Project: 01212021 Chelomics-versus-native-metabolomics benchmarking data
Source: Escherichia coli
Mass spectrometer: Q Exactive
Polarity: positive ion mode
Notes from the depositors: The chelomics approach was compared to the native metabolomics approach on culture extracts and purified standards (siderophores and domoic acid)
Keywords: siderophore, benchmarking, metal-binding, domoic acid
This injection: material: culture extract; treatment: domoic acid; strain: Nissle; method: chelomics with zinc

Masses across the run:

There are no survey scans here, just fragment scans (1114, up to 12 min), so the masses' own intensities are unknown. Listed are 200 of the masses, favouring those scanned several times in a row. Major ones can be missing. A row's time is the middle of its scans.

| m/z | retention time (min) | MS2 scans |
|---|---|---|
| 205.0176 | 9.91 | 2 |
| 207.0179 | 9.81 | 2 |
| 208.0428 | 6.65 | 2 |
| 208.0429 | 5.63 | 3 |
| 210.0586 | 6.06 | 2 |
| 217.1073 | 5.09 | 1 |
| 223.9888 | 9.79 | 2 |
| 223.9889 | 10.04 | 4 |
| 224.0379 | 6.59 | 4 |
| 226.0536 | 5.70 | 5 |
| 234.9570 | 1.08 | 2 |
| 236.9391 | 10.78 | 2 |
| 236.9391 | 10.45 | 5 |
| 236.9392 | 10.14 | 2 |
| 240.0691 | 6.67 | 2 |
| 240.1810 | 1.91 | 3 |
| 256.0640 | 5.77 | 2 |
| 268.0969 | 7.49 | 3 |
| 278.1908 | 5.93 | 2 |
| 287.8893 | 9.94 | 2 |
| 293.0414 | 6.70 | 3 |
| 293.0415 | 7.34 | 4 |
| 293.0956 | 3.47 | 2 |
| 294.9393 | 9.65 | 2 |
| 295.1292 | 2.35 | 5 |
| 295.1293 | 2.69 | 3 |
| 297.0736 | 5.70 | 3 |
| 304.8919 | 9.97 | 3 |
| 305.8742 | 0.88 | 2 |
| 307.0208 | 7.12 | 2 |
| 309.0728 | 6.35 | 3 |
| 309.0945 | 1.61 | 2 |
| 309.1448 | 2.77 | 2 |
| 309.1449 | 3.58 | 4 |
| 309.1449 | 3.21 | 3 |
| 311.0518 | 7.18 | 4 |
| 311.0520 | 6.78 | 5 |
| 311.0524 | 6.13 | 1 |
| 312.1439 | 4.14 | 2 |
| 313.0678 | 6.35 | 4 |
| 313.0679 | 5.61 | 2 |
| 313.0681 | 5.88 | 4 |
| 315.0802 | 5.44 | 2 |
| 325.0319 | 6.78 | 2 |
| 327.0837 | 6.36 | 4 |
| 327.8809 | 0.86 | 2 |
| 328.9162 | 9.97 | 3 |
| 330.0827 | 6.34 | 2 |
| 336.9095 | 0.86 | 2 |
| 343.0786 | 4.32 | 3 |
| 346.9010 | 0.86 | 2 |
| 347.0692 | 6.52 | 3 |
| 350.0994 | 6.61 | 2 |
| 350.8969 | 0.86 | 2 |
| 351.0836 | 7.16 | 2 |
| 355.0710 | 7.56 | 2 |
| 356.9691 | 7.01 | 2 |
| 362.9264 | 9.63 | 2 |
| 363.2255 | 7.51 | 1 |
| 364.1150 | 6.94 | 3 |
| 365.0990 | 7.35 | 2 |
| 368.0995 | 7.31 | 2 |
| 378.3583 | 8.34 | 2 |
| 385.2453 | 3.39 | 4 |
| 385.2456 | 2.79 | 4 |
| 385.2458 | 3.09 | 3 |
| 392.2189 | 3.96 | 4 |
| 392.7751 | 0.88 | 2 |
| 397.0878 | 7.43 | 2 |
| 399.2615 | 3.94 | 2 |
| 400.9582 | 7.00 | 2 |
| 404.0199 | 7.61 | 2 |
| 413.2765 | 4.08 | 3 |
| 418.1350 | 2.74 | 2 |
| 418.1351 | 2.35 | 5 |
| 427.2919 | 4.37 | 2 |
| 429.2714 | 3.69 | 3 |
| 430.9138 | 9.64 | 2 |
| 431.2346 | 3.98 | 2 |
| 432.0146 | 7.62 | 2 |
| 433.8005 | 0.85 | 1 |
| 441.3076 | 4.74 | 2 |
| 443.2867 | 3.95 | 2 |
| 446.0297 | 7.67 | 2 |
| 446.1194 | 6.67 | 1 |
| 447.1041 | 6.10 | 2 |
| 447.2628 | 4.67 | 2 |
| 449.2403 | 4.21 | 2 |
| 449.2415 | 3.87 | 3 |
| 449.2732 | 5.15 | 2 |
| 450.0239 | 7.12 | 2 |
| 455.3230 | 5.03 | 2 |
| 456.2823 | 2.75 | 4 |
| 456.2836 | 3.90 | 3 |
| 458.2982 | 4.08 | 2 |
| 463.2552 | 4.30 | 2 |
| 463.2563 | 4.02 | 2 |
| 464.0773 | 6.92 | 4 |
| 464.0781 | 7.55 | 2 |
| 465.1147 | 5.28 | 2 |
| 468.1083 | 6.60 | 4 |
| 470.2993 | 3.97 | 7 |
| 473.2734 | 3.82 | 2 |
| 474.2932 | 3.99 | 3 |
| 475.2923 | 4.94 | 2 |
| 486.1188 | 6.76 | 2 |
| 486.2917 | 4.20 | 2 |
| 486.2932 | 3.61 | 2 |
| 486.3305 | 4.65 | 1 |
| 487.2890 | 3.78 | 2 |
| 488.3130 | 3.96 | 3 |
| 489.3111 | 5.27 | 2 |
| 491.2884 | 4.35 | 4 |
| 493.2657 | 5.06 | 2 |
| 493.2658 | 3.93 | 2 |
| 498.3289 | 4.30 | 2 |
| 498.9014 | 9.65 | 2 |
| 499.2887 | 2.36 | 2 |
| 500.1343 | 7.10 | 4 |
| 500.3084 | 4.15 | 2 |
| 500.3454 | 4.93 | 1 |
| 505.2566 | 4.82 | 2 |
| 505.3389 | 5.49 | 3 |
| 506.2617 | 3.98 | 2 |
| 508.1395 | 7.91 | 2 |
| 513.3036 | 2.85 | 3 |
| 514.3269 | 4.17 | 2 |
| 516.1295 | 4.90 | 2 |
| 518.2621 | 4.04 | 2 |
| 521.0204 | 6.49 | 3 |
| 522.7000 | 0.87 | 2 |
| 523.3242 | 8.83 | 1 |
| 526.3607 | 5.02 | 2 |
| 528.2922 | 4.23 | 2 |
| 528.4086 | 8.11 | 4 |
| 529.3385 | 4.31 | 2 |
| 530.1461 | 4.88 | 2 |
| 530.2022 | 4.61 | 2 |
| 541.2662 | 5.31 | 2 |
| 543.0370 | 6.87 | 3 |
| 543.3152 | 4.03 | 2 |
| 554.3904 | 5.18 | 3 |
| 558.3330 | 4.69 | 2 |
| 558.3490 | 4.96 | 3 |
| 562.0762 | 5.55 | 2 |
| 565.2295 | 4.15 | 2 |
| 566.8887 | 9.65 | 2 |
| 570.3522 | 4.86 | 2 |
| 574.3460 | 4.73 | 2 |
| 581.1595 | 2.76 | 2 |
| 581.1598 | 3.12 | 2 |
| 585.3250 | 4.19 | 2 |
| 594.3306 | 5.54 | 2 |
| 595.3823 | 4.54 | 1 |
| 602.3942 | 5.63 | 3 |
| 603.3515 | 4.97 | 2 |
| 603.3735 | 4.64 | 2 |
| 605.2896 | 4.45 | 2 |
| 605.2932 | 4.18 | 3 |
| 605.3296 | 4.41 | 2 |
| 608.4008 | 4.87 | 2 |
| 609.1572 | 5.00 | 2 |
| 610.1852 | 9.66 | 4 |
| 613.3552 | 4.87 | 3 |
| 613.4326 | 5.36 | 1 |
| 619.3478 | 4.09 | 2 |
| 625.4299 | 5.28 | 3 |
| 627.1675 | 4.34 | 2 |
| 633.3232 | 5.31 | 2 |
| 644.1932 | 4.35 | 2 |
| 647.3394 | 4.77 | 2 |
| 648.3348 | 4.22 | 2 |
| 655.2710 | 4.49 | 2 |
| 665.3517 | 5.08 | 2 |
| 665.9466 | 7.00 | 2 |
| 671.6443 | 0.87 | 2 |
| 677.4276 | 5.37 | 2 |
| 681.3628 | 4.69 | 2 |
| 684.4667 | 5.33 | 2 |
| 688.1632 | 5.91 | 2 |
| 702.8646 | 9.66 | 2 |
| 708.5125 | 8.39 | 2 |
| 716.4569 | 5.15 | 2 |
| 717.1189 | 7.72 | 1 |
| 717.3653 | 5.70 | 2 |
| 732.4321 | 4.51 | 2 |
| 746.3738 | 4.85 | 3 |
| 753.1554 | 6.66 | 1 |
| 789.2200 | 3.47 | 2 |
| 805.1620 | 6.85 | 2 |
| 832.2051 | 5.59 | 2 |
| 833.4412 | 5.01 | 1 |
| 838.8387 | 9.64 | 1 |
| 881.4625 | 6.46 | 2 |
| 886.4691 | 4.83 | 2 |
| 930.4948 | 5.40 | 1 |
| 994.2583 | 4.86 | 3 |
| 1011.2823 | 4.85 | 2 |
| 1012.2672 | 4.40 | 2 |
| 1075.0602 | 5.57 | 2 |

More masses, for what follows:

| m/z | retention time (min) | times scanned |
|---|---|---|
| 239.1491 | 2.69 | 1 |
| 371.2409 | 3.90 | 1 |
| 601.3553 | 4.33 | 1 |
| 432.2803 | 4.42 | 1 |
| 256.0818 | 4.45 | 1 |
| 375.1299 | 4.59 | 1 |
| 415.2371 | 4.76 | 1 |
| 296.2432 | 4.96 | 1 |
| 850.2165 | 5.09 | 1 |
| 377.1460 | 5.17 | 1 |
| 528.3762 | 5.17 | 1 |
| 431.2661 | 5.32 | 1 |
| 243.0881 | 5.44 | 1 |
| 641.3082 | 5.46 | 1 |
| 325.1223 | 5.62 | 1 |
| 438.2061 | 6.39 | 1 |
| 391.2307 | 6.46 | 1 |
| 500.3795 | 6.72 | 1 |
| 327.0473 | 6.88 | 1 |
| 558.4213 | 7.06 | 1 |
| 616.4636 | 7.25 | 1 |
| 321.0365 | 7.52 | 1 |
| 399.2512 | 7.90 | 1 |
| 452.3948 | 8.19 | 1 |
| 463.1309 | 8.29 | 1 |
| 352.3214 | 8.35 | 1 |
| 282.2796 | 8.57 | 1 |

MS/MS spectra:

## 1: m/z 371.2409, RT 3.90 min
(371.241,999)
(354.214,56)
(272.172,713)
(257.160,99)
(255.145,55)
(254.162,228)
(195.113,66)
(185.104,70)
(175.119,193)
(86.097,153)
Tentatively Pro-Arg-Val, CC(C)C(NC(=O)C(CCCN=C(N)N)NC(=O)C1CCCN1)C(=O)O or a related isomer (C16H30N6O4, [M+H]+). Estimated probability 0.51.
Peak formulas, by exact mass: 371.241 C16H31N6O4+ (precursor); 354.214 C16H28N5O4+ (NH3 lost); 272.172 C11H22N5O3+ (C5H9NO lost); 255.145 C11H19N4O3+; 254.162 C11H20N5O2+; 195.113 C10H15N2O2+; 185.104 C7H13N4O2+; 175.119 C6H15N4O2+; 86.097 C5H12N+
Possible structures for C16H30N6O4 [M+H]+ (probability): Pro-Arg-Val, CC(C)C(NC(=O)C(CCCN=C(N)N)NC(=O)C1CCCN1)C(=O)O: 0.37; none of these: 0.63

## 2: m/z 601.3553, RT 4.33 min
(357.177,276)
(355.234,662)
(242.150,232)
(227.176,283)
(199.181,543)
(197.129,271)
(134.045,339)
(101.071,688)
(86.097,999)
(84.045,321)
Tentatively CCC(C)C(NC(=O)C(CC(=O)O)NC(=O)C(CCC(N)=O)NC(=O)C(CC(C)C)NC(=O)C(N)CC(C)C)C(=O)O or a related isomer (C27H48N6O9, [M+H]+). Estimated probability 0.51.
Peak formulas, by exact mass: 357.177 C15H25N4O6+; 242.150 C11H20N3O3+; 227.176 C12H23N2O2+; 199.181 C11H23N2O+; 197.129 C10H17N2O2+; 134.045 C4H8NO4+; 101.071 C4H9N2O+; 86.097 C5H12N+; 84.045 C4H6NO+

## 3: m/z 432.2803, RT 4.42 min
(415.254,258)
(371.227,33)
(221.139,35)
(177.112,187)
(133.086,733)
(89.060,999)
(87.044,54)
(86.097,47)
Likely Nonaethylene glycol, OCCOCCOCCOCCOCCOCCOCCOCCOCCO (C18H38O10, [M+NH4]+). Estimated probability 0.88. Likely class: Organooxygen compounds.
Peak formulas, by exact mass: 415.254 C18H39O10+ (NH3 lost); 177.112 C8H17O4+ (piece *CCOCCOCCOCCO); 133.086 C6H13O3+ (piece *CCOCCOCCO); 89.060 C4H9O2+ (piece *CCOCCO); 87.044 C4H7O2+
Possible structures for C18H38O10 [M+NH4]+ (probability): Nonaethylene glycol, OCCOCCOCCOCCOCCOCCOCCOCCOCCO: 0.88; none of these: 0.12

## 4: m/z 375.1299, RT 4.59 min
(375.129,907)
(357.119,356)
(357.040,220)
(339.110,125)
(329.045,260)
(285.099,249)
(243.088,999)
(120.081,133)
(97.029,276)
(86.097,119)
Tentatively Vitamin B2 aldehyde, Cc1cc2nc3c(=O)[nH]c(=O)nc-3n(CC(O)C(O)C(O)C=O)c2cc1C or a related isomer (C17H18N4O6, [M+H]+). Estimated probability 0.50. Likely class: Pteridines and derivatives.
Peak formulas, by exact mass: 375.129 C17H19N4O6+ (precursor); 357.119 C17H17N4O5+ (H2O lost); 339.110 C17H15N4O4+ (2 H2O lost); 285.099 C14H13N4O3+ (C3H6O3 lost); 243.088 C12H11N4O2+; 120.081 C8H10N+; 97.029 C5H5O2+; 86.097 C5H12N+
Possible structures for C17H18N4O6 [M+H]+ (probability): Vitamin B2 aldehyde, Cc1cc2nc3c(=O)[nH]c(=O)nc-3n(CC(O)C(O)C(O)C=O)c2cc1C: 0.12; Cc1cc2nc3c(=O)[nH]c(=O)nc-3n(CC3OC(O)C(O)C3O)c2cc1C: 0.03; none of these: 0.85

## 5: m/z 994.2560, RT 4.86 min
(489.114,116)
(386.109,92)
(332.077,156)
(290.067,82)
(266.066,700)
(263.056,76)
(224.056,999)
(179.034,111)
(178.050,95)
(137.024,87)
Tentatively diglucosyl-enterobactin, O=C(NC1COC(=O)C(NC(=O)c2cc(C3OC(CO)C(O)C(O)C3O)cc(O)c2O)COC(=O)C(NC(=O)c2cc(C3OC(CO)C(O)C(O)C3O)cc(O)c2O)COC1=O)c1cccc(O)c1O or a related isomer (C42H47N3O25, [M+H]+). Estimated probability 0.51.
Peak formulas, by exact mass: 386.109 C16H20NO10+; 332.077 C16H14NO7+; 290.067 C14H12NO6+; 266.066 C12H12NO6+; 263.056 C13H11O6+; 224.056 C10H10NO5+; 179.034 C9H7O4+; 178.050 C9H8NO3+; 137.024 C7H5O3+
Possible structures for C42H47N3O25 [M+H]+ (probability): diglucosyl-enterobactin, O=C(NC1COC(=O)C(NC(=O)c2cc(C3OC(CO)C(O)C(O)C3O)cc(O)c2O)COC(=O)C(NC(=O)c2cc(C3OC(CO)C(O)C(O)C3O)cc(O)c2O)COC1=O)c1cccc(O)c1O: 0.21; none of these: 0.79

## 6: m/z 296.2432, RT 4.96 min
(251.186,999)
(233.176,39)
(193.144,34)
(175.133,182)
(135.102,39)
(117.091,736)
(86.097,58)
[M+NH4]+ of C14H30O5; best candidate, uncertain: CCOCC(C)OCC(C)OCC(C)OCC(C)O. Estimated probability 0.62. Likely class: Organooxygen compounds.
Peak formulas, by exact mass: 251.186 C12H27O5+ (C2H7N lost); 117.091 C6H13O2+
Possible structures for C14H30O5 [M+NH4]+ (probability): CCOCC(C)OCC(C)OCC(C)OCC(C)O: 0.62; 2-[2-[2-(2-ethoxypropoxy)propoxy]propoxy]propan-1-ol, CCOC(C)COC(C)COC(C)COC(C)CO: 0.06; none of these: 0.32

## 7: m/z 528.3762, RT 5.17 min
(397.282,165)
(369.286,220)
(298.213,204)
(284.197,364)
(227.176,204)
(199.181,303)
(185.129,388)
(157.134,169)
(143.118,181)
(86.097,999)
Tentatively CC(C)CC(N)C(=O)NC(C(=O)NC(C)C(=O)NC(CC(C)C)C(=O)NC(CC(C)C)C(=O)O)C(C)C or a related isomer (C26H49N5O6, [M+H]+). Estimated probability 0.51.
Peak formulas, by exact mass: 397.282 C20H37N4O4+; 369.286 C19H37N4O3+; 298.213 C15H28N3O3+; 284.197 C14H26N3O3+; 227.176 C12H23N2O2+; 199.181 C11H23N2O+; 185.129 C9H17N2O2+; 157.134 C8H17N2O+; 143.118 C7H15N2O+; 86.097 C5H12N+

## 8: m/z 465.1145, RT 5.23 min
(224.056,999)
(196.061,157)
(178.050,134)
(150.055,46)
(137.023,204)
[M+H]+ of C20H20N2O11; best candidate, uncertain: 2,3-dihydroxy-N-benzoylserine dimer, O=C(NC(COC(=O)C(CO)NC(=O)c1cccc(O)c1O)C(=O)O)c1cccc(O)c1O. Estimated probability 0.58.
Peak formulas, by exact mass: 224.056 C10H10NO5+; 196.061 C9H10NO4+; 178.050 C9H8NO3+; 150.055 C8H8NO2+; 137.023 C7H5O3+
Possible structures for C20H20N2O11 [M+H]+ (probability): 2,3-dihydroxy-N-benzoylserine dimer, O=C(NC(COC(=O)C(CO)NC(=O)c1cccc(O)c1O)C(=O)O)c1cccc(O)c1O: 0.58; none of these: 0.42

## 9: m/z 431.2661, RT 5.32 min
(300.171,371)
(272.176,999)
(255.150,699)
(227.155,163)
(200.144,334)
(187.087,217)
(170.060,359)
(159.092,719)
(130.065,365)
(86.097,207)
Tentatively CCC(C)C(NC(=O)C(N)Cc1c[nH]c2ccccc12)C(=O)NC(CC(C)C)C(=O)O or a related isomer (C23H34N4O4, [M+H]+). Estimated probability 0.53.
Peak formulas, by exact mass: 300.171 C17H22N3O2+; 272.176 C16H22N3O+; 255.150 C16H19N2O+; 227.155 C15H19N2+; 200.144 C14H18N+; 187.087 C11H11N2O+; 170.060 C11H8NO+; 159.092 C10H11N2+; 130.065 C9H8N+; 86.097 C5H12N+
Possible structures for C23H34N4O4 [M+H]+ (probability): CCC(C)C(NC(=O)C(N)Cc1c[nH]c2ccccc12)C(=O)NC(CC(C)C)C(=O)O: 0.13; CCC(C)C(NC(=O)C(CC(C)C)NC(=O)C(N)Cc1c[nH]c2ccccc12)C(=O)O: 0.11; CCC(C)C(NC(=O)C(NC(=O)C(N)Cc1c[nH]c2ccccc12)C(C)CC)C(=O)O: 0.09; CC(C)CC(NC(=O)C(CC(C)C)NC(=O)C(N)Cc1c[nH]c2ccccc12)C(=O)O: 0.09; none of these: 0.58

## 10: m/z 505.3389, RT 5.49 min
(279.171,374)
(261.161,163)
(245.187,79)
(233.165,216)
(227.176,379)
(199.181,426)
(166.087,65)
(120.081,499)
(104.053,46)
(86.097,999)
Tentatively CC(C)CC(N)C(=O)NC(CC(C)C)C(=O)NC(CC(C)C)C(=O)NC(Cc1ccccc1)C(=O)O or a related isomer (C27H44N4O5, [M+H]+). Estimated probability 0.52. Likely class: Polypeptides.
Peak formulas, by exact mass: 279.171 C15H23N2O3+; 261.161 C15H21N2O2+; 245.187 C12H25N2O3+; 233.165 C14H21N2O+; 227.176 C12H23N2O2+; 199.181 C11H23N2O+; 166.087 C9H12NO2+; 120.081 C8H10N+; 86.097 C5H12N+
Possible structures for C27H44N4O5 [M+H]+ (probability): CC(C)CC(N)C(=O)NC(CC(C)C)C(=O)NC(CC(C)C)C(=O)NC(Cc1ccccc1)C(=O)O: 0.16; CCC(C)C(N)C(=O)NC(C(=O)NC(C(=O)NC(Cc1ccccc1)C(=O)O)C(C)CC)C(C)CC: 0.06; none of these: 0.78

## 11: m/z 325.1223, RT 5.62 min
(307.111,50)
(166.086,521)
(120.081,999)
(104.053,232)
Likely N-formylmethionylphenylalanine, CSCCC(NC=O)C(=O)NC(Cc1ccccc1)C(=O)O or a close isomer (C15H20N2O4S, [M+H]+). Estimated probability 0.75. Likely class: Carboxylic acids and derivatives.
Peak formulas, by exact mass: 307.111 C15H19N2O3S+ (H2O lost); 166.086 C9H12NO2+; 120.081 C8H10N+; 104.053 C4H10NS+

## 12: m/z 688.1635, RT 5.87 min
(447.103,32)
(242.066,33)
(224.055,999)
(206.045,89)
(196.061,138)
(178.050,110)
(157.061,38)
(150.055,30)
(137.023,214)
Likely apo-Enterobactin, O=C(NC(COC(=O)C(COC(=O)C(CO)NC(=O)c1cccc(O)c1O)NC(=O)c1cccc(O)c1O)C(=O)O)c1cccc(O)c1O (C30H29N3O16, [M+H]+). Estimated probability 0.72. Likely class: Peptidomimetics.
Peak formulas, by exact mass: 224.055 C10H10NO5+; 206.045 C10H8NO4+; 196.061 C9H10NO4+ (piece *C(CO)NC(=O)c1cccc(O)c1O); 178.050 C9H8NO3+; 137.023 C7H5O3+ (piece *C(=O)c1cccc(O)c1O)
Possible structures for C30H29N3O16 [M+H]+ (probability): apo-Enterobactin, O=C(NC(COC(=O)C(COC(=O)C(CO)NC(=O)c1cccc(O)c1O)NC(=O)c1cccc(O)c1O)C(=O)O)c1cccc(O)c1O: 0.72; O=C(NC(CO)C(=O)N(C(=O)c1cccc(O)c1O)C(CO)C(=O)N(C(=O)c1cccc(O)c1O)C(CO)C(=O)O)c1cccc(O)c1O: 0.06; O=C(NC(CO)C(=O)OCC(NC(=O)c1cccc(O)c1O)C(=O)OC(=O)C(CO)NC(=O)c1cccc(O)c1O)c1cccc(O)c1O: 0.05; none of these: 0.17

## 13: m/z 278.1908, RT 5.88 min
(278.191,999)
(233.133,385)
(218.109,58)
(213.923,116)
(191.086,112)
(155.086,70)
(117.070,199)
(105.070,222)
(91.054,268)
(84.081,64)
Amitriptyline, C20H23N, [M+H]+, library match (level 2). SMILES c12ccccc1C(=CCCN(C)C)c1ccccc1CC2. Belongs to Benzenoids / Dibenzocycloheptenes.
Peak formulas, by exact mass: 278.191 C20H24N+ (precursor); 233.133 C18H17+ (C2H7N lost); 218.109 C17H14+•; 191.086 C15H11+ (C5H13N lost); 155.086 C12H11+; 117.070 C9H9+; 105.070 C8H9+; 91.054 C7H7+ benzyl/tropylium; 84.081 C5H10N+

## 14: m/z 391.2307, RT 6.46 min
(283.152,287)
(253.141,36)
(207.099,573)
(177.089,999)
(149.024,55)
Hexa(methoxymethyl)melamine, C15H30N6O6, [M+H]+, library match (level 2). SMILES COCN(COC)c1nc(N(COC)COC)nc(N(COC)COC)n1. Belongs to Organonitrogen compounds.
Peak formulas, by exact mass: 207.099 C8H11N6O+; 177.089 C7H9N6+

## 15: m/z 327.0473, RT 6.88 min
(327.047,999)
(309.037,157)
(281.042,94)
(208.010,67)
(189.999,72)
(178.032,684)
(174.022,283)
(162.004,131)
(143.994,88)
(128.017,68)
Tentatively O=C(NC(CS)C(=O)O)C1CSC(c2ccccc2O)=N1 or a related isomer (C13H14N2O4S2, [M+H]+). Estimated probability 0.51. Likely class: Carboxylic acids and derivatives.
Peak formulas, by exact mass: 327.047 C13H15N2O4S2+ (precursor); 309.037 C13H13N2O3S2+ (H2O lost); 281.042 C12H13N2O2S2+ (CH2O2 lost); 208.010 C6H10NO3S2+; 189.999 C6H8NO2S2+; 178.032 C9H8NOS+; 174.022 C6H8NO3S+; 162.004 C5H8NOS2+; 143.994 C5H6NS2+; 128.017 C5H6NOS+
Possible structures for C13H14N2O4S2 [M+H]+ (probability): O=C(NC(CS)C(=O)O)C1CSC(c2ccccc2O)=N1: 0.37; none of these: 0.63

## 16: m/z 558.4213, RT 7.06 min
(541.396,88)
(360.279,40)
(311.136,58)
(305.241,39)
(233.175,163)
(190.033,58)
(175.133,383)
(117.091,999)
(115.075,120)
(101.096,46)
[M+NH4]+ of C27H56O10; best candidate, uncertain: PPG (9), CC(O)COC(C)COC(C)COC(C)COC(C)COC(C)COC(C)COC(C)COC(C)CO. Estimated probability 0.66. Likely class: Organooxygen compounds.
Peak formulas, by exact mass: 541.396 C27H57O10+ (NH3 lost); 233.175 C12H25O4+; 175.133 C9H19O3+; 117.091 C6H13O2+; 115.075 C6H11O2+; 101.096 C6H13O+
Possible structures for C27H56O10 [M+NH4]+ (probability): PPG (9), CC(O)COC(C)COC(C)COC(C)COC(C)COC(C)COC(C)COC(C)COC(C)CO: 0.66; none of these: 0.34

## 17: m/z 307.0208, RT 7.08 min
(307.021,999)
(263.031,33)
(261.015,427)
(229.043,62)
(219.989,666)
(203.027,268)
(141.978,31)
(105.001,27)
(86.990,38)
[M+H]+ of C13H10N2O3S2; best candidate, uncertain: O=C(O)C1CSC(c2csc(-c3ccccc3O)n2)=N1. Estimated probability 0.55. Likely class: Carboxylic acids and derivatives.
Peak formulas, by exact mass: 307.021 C13H11N2O3S2+ (precursor); 263.031 C12H11N2OS2+ (CO2 lost); 261.015 C12H9N2OS2+ (CH2O2 lost); 229.043 C12H9N2OS+ (CH2O2S lost); 219.989 C10H6NOS2+ (C3H5NO2 lost); 203.027 C10H7N2OS+; 141.978 C5H4NS2+; 105.001 C3H5O2S+; 86.990 C3H3OS+
Possible structures for C13H10N2O3S2 [M+H]+ (probability): O=C(O)C1CSC(c2csc(-c3ccccc3O)n2)=N1: 0.55; C=COc1ccc2nc(C3=NC(C(=O)O)CS3)sc2c1: 0.06; O=C(O)C1CSC(C=Cc2nc3ccc(O)cc3s2)=N1: 0.03; none of these: 0.36

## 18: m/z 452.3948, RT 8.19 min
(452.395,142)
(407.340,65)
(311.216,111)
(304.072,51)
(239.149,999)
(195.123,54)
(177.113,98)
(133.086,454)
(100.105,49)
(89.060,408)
Likely CCCCCCCCCCCCCCOCCOCCOCCOCCOCCO or a close isomer (C24H50O6, [M+NH4]+). Estimated probability 0.73. Likely class: Organooxygen compounds.
Peak formulas, by exact mass: 452.395 C24H54NO6+ (precursor); 239.149 C10H23O6+; 195.123 C8H19O5+

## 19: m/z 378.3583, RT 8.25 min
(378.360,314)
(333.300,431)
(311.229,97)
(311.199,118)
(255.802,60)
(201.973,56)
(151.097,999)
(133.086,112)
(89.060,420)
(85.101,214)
Tentatively 2-[2-(2-pentadecoxyethoxy)ethoxy]ethanol, CCCCCCCCCCCCCCCOCCOCCOCCO or a related isomer (C21H44O4, [M+NH4]+). Estimated probability 0.60. Likely class: Organooxygen compounds.
Peak formulas, by exact mass: 378.360 C21H48NO4+ (precursor); 333.300 C19H41O4+ (C2H7N lost); 151.097 C6H15O4+; 85.101 C6H13+

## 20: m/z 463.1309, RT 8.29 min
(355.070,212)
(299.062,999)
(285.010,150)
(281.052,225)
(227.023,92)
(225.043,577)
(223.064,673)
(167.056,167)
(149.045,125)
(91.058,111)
C23H25F3N2O5S, [M+H-2H2O]+, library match (level 2). SMILES O=C(O)C1Cc2cccc(S(=O)(=O)N3C(C)CN(c4ccc(OC(F)(F)F)cc4)CC3C)c2C1.
Peak formulas, by exact mass: 299.062 C16H9F2N2O2+; 281.052 C16H7F2N2O+; 91.058 C4H11S+

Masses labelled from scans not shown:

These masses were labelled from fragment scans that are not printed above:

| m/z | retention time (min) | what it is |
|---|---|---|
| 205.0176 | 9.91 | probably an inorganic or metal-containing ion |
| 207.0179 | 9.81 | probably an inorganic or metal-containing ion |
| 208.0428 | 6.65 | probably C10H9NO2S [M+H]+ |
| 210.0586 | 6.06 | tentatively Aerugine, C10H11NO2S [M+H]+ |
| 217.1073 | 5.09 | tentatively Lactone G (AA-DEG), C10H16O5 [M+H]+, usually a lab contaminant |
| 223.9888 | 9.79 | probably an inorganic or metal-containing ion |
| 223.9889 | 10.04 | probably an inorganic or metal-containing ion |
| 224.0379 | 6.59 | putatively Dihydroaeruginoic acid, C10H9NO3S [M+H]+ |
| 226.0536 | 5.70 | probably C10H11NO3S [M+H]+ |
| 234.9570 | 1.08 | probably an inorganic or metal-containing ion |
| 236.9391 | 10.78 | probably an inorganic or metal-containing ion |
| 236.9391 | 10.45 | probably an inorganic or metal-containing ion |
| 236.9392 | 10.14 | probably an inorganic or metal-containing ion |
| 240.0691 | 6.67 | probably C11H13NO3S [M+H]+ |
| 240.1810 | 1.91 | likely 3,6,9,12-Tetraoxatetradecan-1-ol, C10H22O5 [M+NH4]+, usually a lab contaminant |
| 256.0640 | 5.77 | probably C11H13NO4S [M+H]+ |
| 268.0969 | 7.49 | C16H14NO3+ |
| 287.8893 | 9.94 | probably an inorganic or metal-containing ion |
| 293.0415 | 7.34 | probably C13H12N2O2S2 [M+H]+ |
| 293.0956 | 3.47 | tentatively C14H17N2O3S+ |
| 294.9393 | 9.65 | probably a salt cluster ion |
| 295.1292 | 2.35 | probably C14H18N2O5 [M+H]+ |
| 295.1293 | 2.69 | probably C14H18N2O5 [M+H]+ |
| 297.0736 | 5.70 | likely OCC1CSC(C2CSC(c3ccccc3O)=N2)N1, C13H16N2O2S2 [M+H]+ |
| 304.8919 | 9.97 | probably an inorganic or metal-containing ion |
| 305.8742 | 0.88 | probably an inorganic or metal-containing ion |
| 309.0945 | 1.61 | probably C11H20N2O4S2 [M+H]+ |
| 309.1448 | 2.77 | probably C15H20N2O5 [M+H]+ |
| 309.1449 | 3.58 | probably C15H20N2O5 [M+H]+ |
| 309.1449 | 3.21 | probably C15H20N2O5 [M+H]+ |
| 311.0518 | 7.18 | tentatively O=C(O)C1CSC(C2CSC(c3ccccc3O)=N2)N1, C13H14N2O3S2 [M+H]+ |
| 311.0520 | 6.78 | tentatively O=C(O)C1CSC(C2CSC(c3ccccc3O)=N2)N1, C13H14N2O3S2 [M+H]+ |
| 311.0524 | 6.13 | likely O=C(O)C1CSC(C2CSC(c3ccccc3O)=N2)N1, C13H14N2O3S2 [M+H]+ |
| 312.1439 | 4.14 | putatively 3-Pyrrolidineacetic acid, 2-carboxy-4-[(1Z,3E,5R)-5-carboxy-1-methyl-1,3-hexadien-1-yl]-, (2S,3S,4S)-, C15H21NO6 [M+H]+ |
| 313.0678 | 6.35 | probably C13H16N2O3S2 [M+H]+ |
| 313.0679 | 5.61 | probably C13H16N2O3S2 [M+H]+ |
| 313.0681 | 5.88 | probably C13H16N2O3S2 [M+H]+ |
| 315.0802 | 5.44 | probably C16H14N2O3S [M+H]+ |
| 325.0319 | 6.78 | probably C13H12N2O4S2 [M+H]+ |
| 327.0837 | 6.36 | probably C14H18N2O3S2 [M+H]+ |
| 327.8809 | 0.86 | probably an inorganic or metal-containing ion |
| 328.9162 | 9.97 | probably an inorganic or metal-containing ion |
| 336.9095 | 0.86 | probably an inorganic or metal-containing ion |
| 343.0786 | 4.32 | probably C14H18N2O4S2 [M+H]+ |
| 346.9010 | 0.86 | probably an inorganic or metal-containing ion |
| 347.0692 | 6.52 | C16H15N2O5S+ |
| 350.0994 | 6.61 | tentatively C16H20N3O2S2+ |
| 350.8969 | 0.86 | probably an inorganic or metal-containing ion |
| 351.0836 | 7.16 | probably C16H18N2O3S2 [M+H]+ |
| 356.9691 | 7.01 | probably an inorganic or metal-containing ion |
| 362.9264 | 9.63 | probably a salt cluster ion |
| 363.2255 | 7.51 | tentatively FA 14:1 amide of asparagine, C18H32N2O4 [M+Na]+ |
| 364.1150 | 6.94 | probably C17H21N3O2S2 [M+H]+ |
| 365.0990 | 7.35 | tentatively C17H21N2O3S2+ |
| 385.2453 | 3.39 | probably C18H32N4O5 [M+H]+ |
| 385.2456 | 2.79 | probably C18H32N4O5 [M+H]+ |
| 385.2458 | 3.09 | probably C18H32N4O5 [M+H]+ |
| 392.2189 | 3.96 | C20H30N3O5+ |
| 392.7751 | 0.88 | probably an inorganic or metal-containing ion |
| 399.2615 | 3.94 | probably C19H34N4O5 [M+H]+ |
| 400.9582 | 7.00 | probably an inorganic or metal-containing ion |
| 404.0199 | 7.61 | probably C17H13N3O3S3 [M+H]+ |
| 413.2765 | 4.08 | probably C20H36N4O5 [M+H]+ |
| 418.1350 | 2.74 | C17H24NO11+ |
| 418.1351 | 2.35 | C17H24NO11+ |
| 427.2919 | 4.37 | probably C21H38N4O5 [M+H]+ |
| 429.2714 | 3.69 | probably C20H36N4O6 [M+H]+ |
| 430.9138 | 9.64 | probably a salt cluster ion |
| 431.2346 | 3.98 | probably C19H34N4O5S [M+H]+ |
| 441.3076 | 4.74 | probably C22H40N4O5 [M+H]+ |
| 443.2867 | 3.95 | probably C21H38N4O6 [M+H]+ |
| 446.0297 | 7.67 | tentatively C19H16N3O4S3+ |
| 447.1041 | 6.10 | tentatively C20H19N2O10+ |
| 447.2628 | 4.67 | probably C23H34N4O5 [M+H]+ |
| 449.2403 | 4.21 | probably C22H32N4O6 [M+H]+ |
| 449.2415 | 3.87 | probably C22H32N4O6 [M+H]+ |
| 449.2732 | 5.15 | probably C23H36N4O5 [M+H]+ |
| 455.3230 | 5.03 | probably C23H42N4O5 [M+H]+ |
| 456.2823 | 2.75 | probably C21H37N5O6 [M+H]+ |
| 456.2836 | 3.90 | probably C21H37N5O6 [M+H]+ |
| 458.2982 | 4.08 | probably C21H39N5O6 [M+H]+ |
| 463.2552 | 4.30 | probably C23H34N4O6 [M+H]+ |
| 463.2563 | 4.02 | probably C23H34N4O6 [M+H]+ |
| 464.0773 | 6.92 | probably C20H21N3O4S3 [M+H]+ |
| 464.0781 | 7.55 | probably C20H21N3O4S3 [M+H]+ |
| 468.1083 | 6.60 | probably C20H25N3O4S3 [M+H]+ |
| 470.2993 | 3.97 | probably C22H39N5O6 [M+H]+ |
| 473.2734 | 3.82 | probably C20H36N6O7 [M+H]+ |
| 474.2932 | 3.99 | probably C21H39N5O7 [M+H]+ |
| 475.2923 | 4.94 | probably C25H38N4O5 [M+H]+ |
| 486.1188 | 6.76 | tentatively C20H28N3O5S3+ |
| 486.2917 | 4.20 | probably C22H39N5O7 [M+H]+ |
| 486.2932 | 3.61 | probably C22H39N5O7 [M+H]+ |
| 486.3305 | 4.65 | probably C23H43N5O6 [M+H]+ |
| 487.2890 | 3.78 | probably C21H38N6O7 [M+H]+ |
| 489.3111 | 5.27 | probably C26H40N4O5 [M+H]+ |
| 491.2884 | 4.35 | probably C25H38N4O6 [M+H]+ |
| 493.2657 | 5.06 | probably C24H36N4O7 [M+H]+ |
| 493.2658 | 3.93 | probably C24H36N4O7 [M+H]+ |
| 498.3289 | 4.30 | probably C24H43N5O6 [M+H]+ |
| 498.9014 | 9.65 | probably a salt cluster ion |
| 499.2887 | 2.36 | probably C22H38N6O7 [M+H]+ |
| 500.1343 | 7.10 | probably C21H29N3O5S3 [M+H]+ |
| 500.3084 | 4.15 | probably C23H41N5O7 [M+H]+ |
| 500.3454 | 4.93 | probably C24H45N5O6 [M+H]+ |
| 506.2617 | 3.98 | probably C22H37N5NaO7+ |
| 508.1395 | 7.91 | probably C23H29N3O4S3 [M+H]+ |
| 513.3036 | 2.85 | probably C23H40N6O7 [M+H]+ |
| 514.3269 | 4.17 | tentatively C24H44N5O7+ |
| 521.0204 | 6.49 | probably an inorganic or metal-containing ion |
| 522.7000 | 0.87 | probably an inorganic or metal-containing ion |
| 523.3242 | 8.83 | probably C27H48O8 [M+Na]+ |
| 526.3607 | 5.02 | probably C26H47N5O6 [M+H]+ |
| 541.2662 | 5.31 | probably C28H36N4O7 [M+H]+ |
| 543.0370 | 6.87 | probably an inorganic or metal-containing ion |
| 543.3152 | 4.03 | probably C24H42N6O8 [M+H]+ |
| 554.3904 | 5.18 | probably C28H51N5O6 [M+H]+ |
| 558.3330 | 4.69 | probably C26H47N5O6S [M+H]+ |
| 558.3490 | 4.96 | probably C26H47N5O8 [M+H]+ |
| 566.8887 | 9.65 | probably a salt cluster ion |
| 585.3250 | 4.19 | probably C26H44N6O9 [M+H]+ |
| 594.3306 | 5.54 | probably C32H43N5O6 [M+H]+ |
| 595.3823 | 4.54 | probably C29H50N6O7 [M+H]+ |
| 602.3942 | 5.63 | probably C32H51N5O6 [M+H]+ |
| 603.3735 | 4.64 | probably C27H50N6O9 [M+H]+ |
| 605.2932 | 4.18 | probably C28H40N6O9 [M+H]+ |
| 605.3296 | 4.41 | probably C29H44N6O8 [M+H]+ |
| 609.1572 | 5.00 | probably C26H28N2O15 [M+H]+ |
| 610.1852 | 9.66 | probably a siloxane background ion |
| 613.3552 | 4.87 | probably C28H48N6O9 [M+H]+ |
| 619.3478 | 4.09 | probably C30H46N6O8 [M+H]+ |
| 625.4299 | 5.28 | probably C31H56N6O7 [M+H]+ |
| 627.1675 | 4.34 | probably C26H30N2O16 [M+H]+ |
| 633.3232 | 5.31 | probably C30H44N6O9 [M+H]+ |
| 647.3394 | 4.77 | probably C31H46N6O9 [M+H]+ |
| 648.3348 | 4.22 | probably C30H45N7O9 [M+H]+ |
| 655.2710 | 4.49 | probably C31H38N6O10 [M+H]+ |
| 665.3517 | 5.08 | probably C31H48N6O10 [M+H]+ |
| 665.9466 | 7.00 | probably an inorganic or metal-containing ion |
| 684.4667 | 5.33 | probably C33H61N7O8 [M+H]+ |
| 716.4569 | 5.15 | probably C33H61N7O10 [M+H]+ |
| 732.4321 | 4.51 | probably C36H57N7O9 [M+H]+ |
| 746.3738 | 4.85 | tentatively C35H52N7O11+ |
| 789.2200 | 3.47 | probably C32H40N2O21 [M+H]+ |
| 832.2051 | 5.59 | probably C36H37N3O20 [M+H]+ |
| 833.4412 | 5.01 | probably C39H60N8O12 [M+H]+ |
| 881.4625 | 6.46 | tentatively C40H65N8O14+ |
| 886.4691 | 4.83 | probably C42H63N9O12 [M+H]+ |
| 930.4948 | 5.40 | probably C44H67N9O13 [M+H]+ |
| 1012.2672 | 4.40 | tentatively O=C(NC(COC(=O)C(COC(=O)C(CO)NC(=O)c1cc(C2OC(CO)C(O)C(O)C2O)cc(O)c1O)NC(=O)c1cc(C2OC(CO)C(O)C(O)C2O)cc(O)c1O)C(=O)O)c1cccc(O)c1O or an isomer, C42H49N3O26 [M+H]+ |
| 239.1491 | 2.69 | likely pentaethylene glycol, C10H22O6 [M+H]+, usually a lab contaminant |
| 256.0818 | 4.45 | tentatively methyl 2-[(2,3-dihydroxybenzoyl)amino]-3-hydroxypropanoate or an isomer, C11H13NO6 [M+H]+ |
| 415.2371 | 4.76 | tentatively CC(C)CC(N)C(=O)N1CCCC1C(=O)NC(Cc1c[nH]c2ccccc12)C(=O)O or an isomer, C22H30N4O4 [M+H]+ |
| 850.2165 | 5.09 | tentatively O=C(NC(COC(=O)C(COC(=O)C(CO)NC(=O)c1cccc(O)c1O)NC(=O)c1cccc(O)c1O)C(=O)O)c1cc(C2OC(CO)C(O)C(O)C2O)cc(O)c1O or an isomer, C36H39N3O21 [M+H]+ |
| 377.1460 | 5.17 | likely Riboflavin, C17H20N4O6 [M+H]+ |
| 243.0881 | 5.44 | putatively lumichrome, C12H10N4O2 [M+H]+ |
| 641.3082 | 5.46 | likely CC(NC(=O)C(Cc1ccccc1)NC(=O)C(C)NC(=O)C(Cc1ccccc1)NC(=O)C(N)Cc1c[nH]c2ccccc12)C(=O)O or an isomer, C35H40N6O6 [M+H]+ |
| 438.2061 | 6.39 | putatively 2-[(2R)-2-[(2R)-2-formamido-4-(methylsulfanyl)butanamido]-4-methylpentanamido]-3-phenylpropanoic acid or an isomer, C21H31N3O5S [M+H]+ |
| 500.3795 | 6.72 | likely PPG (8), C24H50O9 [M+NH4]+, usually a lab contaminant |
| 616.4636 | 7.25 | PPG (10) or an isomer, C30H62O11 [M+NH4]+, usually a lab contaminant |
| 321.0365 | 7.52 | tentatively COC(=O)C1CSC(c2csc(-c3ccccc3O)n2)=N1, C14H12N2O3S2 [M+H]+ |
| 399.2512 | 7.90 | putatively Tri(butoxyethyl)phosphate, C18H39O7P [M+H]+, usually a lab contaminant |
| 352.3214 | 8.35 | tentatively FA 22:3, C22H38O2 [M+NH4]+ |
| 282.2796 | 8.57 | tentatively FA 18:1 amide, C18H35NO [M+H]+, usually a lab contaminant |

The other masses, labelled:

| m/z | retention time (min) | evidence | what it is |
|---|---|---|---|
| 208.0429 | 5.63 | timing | probably [M+H-H2O]+ of the molecule that gives 226.0536 (C10H11NO3S) |
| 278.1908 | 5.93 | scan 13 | putatively Amitriptyline, C20H23N [M+H]+ |
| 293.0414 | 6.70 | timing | probably [M+H-H2O]+ of the molecule that gives 311.0520 (tentatively O=C(O)C1CSC(C2CSC(c3ccccc3O)=N2)N1) |
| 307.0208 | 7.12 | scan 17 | tentatively O=C(O)C1CSC(c2csc(-c3ccccc3O)n2)=N1, C13H10N2O3S2 [M+H]+ |
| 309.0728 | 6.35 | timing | probably [M+H-H2O]+ of the molecule that gives 327.0837 (C14H18N2O3S2) |
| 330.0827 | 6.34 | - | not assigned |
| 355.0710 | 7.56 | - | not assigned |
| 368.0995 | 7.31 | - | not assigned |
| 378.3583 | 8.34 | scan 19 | tentatively 2-[2-(2-pentadecoxyethoxy)ethoxy]ethanol or an isomer, C21H44O4 [M+NH4]+, usually a lab contaminant |
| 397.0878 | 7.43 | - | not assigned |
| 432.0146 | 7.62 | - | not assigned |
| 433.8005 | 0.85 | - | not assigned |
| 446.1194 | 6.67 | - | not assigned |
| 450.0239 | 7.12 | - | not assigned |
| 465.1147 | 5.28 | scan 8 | tentatively 2,3-dihydroxy-N-benzoylserine dimer, C20H20N2O11 [M+H]+ |
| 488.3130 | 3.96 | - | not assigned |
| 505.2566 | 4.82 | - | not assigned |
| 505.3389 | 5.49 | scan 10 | tentatively CC(C)CC(N)C(=O)NC(CC(C)C)C(=O)NC(CC(C)C)C(=O)NC(Cc1ccccc1)C(=O)O or an isomer, C27H44N4O5 [M+H]+ |
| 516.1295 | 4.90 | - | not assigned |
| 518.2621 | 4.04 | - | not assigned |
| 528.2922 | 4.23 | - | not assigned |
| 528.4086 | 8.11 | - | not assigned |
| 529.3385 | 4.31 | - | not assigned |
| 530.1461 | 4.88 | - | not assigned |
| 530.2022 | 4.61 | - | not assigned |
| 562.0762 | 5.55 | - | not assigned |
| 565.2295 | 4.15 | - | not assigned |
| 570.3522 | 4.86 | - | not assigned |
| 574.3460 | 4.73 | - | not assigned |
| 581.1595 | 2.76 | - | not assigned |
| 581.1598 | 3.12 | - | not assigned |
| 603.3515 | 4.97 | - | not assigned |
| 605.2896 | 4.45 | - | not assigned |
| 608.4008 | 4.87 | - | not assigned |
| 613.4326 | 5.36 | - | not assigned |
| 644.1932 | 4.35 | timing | probably [M+NH4]+ of the molecule that gives 627.1675 (C26H30N2O16) |
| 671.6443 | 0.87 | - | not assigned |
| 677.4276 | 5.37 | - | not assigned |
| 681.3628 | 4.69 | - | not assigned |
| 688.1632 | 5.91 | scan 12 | likely apo-Enterobactin, C30H29N3O16 [M+H]+ |
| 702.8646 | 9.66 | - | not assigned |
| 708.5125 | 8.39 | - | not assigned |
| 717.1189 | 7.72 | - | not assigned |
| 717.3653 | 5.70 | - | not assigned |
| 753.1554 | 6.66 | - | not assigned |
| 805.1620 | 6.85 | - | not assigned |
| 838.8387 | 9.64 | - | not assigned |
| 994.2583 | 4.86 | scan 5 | tentatively diglucosyl-enterobactin or an isomer, C42H47N3O25 [M+H]+ |
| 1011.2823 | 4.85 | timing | probably [M+NH4]+ of the molecule that gives 994.2583 (tentatively diglucosyl-enterobactin or an isomer) |
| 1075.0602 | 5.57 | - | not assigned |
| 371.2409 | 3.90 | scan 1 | tentatively Pro-Arg-Val or an isomer, C16H30N6O4 [M+H]+ |
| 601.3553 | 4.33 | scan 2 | tentatively CCC(C)C(NC(=O)C(CC(=O)O)NC(=O)C(CCC(N)=O)NC(=O)C(CC(C)C)NC(=O)C(N)CC(C)C)C(=O)O or an isomer, C27H48N6O9 [M+H]+ |
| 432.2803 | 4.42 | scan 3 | likely Nonaethylene glycol, C18H38O10 [M+NH4]+, usually a lab contaminant |
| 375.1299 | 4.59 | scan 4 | tentatively Vitamin B2 aldehyde or an isomer, C17H18N4O6 [M+H]+ |
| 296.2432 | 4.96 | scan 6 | tentatively CCOCC(C)OCC(C)OCC(C)OCC(C)O, C14H30O5 [M+NH4]+, usually a lab contaminant |
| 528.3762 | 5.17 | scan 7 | tentatively CC(C)CC(N)C(=O)NC(C(=O)NC(C)C(=O)NC(CC(C)C)C(=O)NC(CC(C)C)C(=O)O)C(C)C or an isomer, C26H49N5O6 [M+H]+ |
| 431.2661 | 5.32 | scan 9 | tentatively CCC(C)C(NC(=O)C(N)Cc1c[nH]c2ccccc12)C(=O)NC(CC(C)C)C(=O)O or an isomer, C23H34N4O4 [M+H]+ |
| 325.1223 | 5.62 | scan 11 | likely N-formylmethionylphenylalanine or an isomer, C15H20N2O4S [M+H]+ |
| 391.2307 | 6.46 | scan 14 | putatively Hexa(methoxymethyl)melamine, C15H30N6O6 [M+H]+, usually a lab contaminant |
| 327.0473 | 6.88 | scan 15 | tentatively O=C(NC(CS)C(=O)O)C1CSC(c2ccccc2O)=N1 or an isomer, C13H14N2O4S2 [M+H]+ |
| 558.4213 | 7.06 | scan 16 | tentatively PPG (9), C27H56O10 [M+NH4]+, usually a lab contaminant |
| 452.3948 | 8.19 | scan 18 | likely CCCCCCCCCCCCCCOCCOCCOCCOCCOCCO or an isomer, C24H50O6 [M+NH4]+, usually a lab contaminant |
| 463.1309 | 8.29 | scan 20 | putatively CC1CN(c2ccc(OC(F)(F)F)cc2)CC(C)N1S(=O)(=O)c1cccc2c1CC(C(=O)O)C2, C23H25F3N2O5S [M+H-2H2O]+ |

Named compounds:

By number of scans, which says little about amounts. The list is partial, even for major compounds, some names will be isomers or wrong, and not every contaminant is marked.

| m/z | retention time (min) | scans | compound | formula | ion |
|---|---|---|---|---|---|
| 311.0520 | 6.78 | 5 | tentatively O=C(O)C1CSC(C2CSC(c3ccccc3O)=N2)N1 | C13H14N2O3S2 | [M+H]+ |
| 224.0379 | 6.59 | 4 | putatively Dihydroaeruginoic acid | C10H9NO3S | [M+H]+ |
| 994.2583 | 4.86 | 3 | tentatively diglucosyl-enterobactin or an isomer | C42H47N3O25 | [M+H]+ |
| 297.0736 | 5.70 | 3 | likely OCC1CSC(C2CSC(c3ccccc3O)=N2)N1 | C13H16N2O2S2 | [M+H]+ |
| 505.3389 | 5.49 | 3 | tentatively CC(C)CC(N)C(=O)NC(CC(C)C)C(=O)NC(CC(C)C)C(=O)NC(Cc1ccccc1)C(=O)O or an isomer | C27H44N4O5 | [M+H]+ |
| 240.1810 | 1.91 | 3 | likely 3,6,9,12-Tetraoxatetradecan-1-ol, usually a lab contaminant | C10H22O5 | [M+NH4]+ |
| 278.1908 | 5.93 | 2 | putatively Amitriptyline | C20H23N | [M+H]+ |
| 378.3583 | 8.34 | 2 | tentatively 2-[2-(2-pentadecoxyethoxy)ethoxy]ethanol or an isomer, usually a lab contaminant | C21H44O4 | [M+NH4]+ |
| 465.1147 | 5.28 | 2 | tentatively 2,3-dihydroxy-N-benzoylserine dimer | C20H20N2O11 | [M+H]+ |
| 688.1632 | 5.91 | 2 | likely apo-Enterobactin | C30H29N3O16 | [M+H]+ |
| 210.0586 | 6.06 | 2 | tentatively Aerugine | C10H11NO2S | [M+H]+ |
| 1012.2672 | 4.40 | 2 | tentatively O=C(NC(COC(=O)C(COC(=O)C(CO)NC(=O)c1cc(C2OC(CO)C(O)C(O)C2O)cc(O)c1O)NC(=O)c1cc(C2OC(CO)C(O)C(O)C2O)cc(O)c1O)C(=O)O)c1cccc(O)c1O or an isomer | C42H49N3O26 | [M+H]+ |
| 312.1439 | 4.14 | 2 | putatively 3-Pyrrolidineacetic acid, 2-carboxy-4-[(1Z,3E,5R)-5-carboxy-1-methyl-1,3-hexadien-1-yl]-, (2S,3S,4S)- | C15H21NO6 | [M+H]+ |
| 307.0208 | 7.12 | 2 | tentatively O=C(O)C1CSC(c2csc(-c3ccccc3O)n2)=N1 | C13H10N2O3S2 | [M+H]+ |
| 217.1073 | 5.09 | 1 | tentatively Lactone G (AA-DEG), usually a lab contaminant | C10H16O5 | [M+H]+ |
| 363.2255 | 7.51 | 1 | tentatively FA 14:1 amide of asparagine | C18H32N2O4 | [M+Na]+ |
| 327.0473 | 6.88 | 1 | tentatively O=C(NC(CS)C(=O)O)C1CSC(c2ccccc2O)=N1 or an isomer | C13H14N2O4S2 | [M+H]+ |
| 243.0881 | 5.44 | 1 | putatively lumichrome | C12H10N4O2 | [M+H]+ |
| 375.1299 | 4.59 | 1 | tentatively Vitamin B2 aldehyde or an isomer | C17H18N4O6 | [M+H]+ |
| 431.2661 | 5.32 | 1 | tentatively CCC(C)C(NC(=O)C(N)Cc1c[nH]c2ccccc12)C(=O)NC(CC(C)C)C(=O)O or an isomer | C23H34N4O4 | [M+H]+ |
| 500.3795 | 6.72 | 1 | likely PPG (8), usually a lab contaminant | C24H50O9 | [M+NH4]+ |
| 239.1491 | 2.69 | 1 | likely pentaethylene glycol, usually a lab contaminant | C10H22O6 | [M+H]+ |
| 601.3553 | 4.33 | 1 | tentatively CCC(C)C(NC(=O)C(CC(=O)O)NC(=O)C(CCC(N)=O)NC(=O)C(CC(C)C)NC(=O)C(N)CC(C)C)C(=O)O or an isomer | C27H48N6O9 | [M+H]+ |
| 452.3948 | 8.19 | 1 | likely CCCCCCCCCCCCCCOCCOCCOCCOCCOCCO or an isomer, usually a lab contaminant | C24H50O6 | [M+NH4]+ |
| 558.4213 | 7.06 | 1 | tentatively PPG (9), usually a lab contaminant | C27H56O10 | [M+NH4]+ |
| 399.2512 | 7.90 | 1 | putatively Tri(butoxyethyl)phosphate, usually a lab contaminant | C18H39O7P | [M+H]+ |
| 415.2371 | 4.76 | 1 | tentatively CC(C)CC(N)C(=O)N1CCCC1C(=O)NC(Cc1c[nH]c2ccccc12)C(=O)O or an isomer | C22H30N4O4 | [M+H]+ |
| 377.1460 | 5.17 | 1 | likely Riboflavin | C17H20N4O6 | [M+H]+ |
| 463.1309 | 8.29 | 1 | putatively CC1CN(c2ccc(OC(F)(F)F)cc2)CC(C)N1S(=O)(=O)c1cccc2c1CC(C(=O)O)C2 | C23H25F3N2O5S | [M+H-2H2O]+ |
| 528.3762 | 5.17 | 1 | tentatively CC(C)CC(N)C(=O)NC(C(=O)NC(C)C(=O)NC(CC(C)C)C(=O)NC(CC(C)C)C(=O)O)C(C)C or an isomer | C26H49N5O6 | [M+H]+ |
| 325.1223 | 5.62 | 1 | likely N-formylmethionylphenylalanine or an isomer | C15H20N2O4S | [M+H]+ |
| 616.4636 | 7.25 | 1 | PPG (10) or an isomer, usually a lab contaminant | C30H62O11 | [M+NH4]+ |
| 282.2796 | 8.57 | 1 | tentatively FA 18:1 amide, usually a lab contaminant | C18H35NO | [M+H]+ |
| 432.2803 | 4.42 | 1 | likely Nonaethylene glycol, usually a lab contaminant | C18H38O10 | [M+NH4]+ |
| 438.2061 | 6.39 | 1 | putatively 2-[(2R)-2-[(2R)-2-formamido-4-(methylsulfanyl)butanamido]-4-methylpentanamido]-3-phenylpropanoic acid or an isomer | C21H31N3O5S | [M+H]+ |
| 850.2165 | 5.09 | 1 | tentatively O=C(NC(COC(=O)C(COC(=O)C(CO)NC(=O)c1cccc(O)c1O)NC(=O)c1cccc(O)c1O)C(=O)O)c1cc(C2OC(CO)C(O)C(O)C2O)cc(O)c1O or an isomer | C36H39N3O21 | [M+H]+ |
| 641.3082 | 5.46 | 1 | likely CC(NC(=O)C(Cc1ccccc1)NC(=O)C(C)NC(=O)C(Cc1ccccc1)NC(=O)C(N)Cc1c[nH]c2ccccc12)C(=O)O or an isomer | C35H40N6O6 | [M+H]+ |
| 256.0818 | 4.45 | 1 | tentatively methyl 2-[(2,3-dihydroxybenzoyl)amino]-3-hydroxypropanoate or an isomer | C11H13NO6 | [M+H]+ |
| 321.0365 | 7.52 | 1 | tentatively COC(=O)C1CSC(c2csc(-c3ccccc3O)n2)=N1 | C14H12N2O3S2 | [M+H]+ |
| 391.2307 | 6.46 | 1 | putatively Hexa(methoxymethyl)melamine, usually a lab contaminant | C15H30N6O6 | [M+H]+ |
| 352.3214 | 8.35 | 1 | tentatively FA 22:3 | C22H38O2 | [M+NH4]+ |
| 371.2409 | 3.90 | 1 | tentatively Pro-Arg-Val or an isomer | C16H30N6O4 | [M+H]+ |
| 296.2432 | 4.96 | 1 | tentatively CCOCC(C)OCC(C)OCC(C)OCC(C)O, usually a lab contaminant | C14H30O5 | [M+NH4]+ |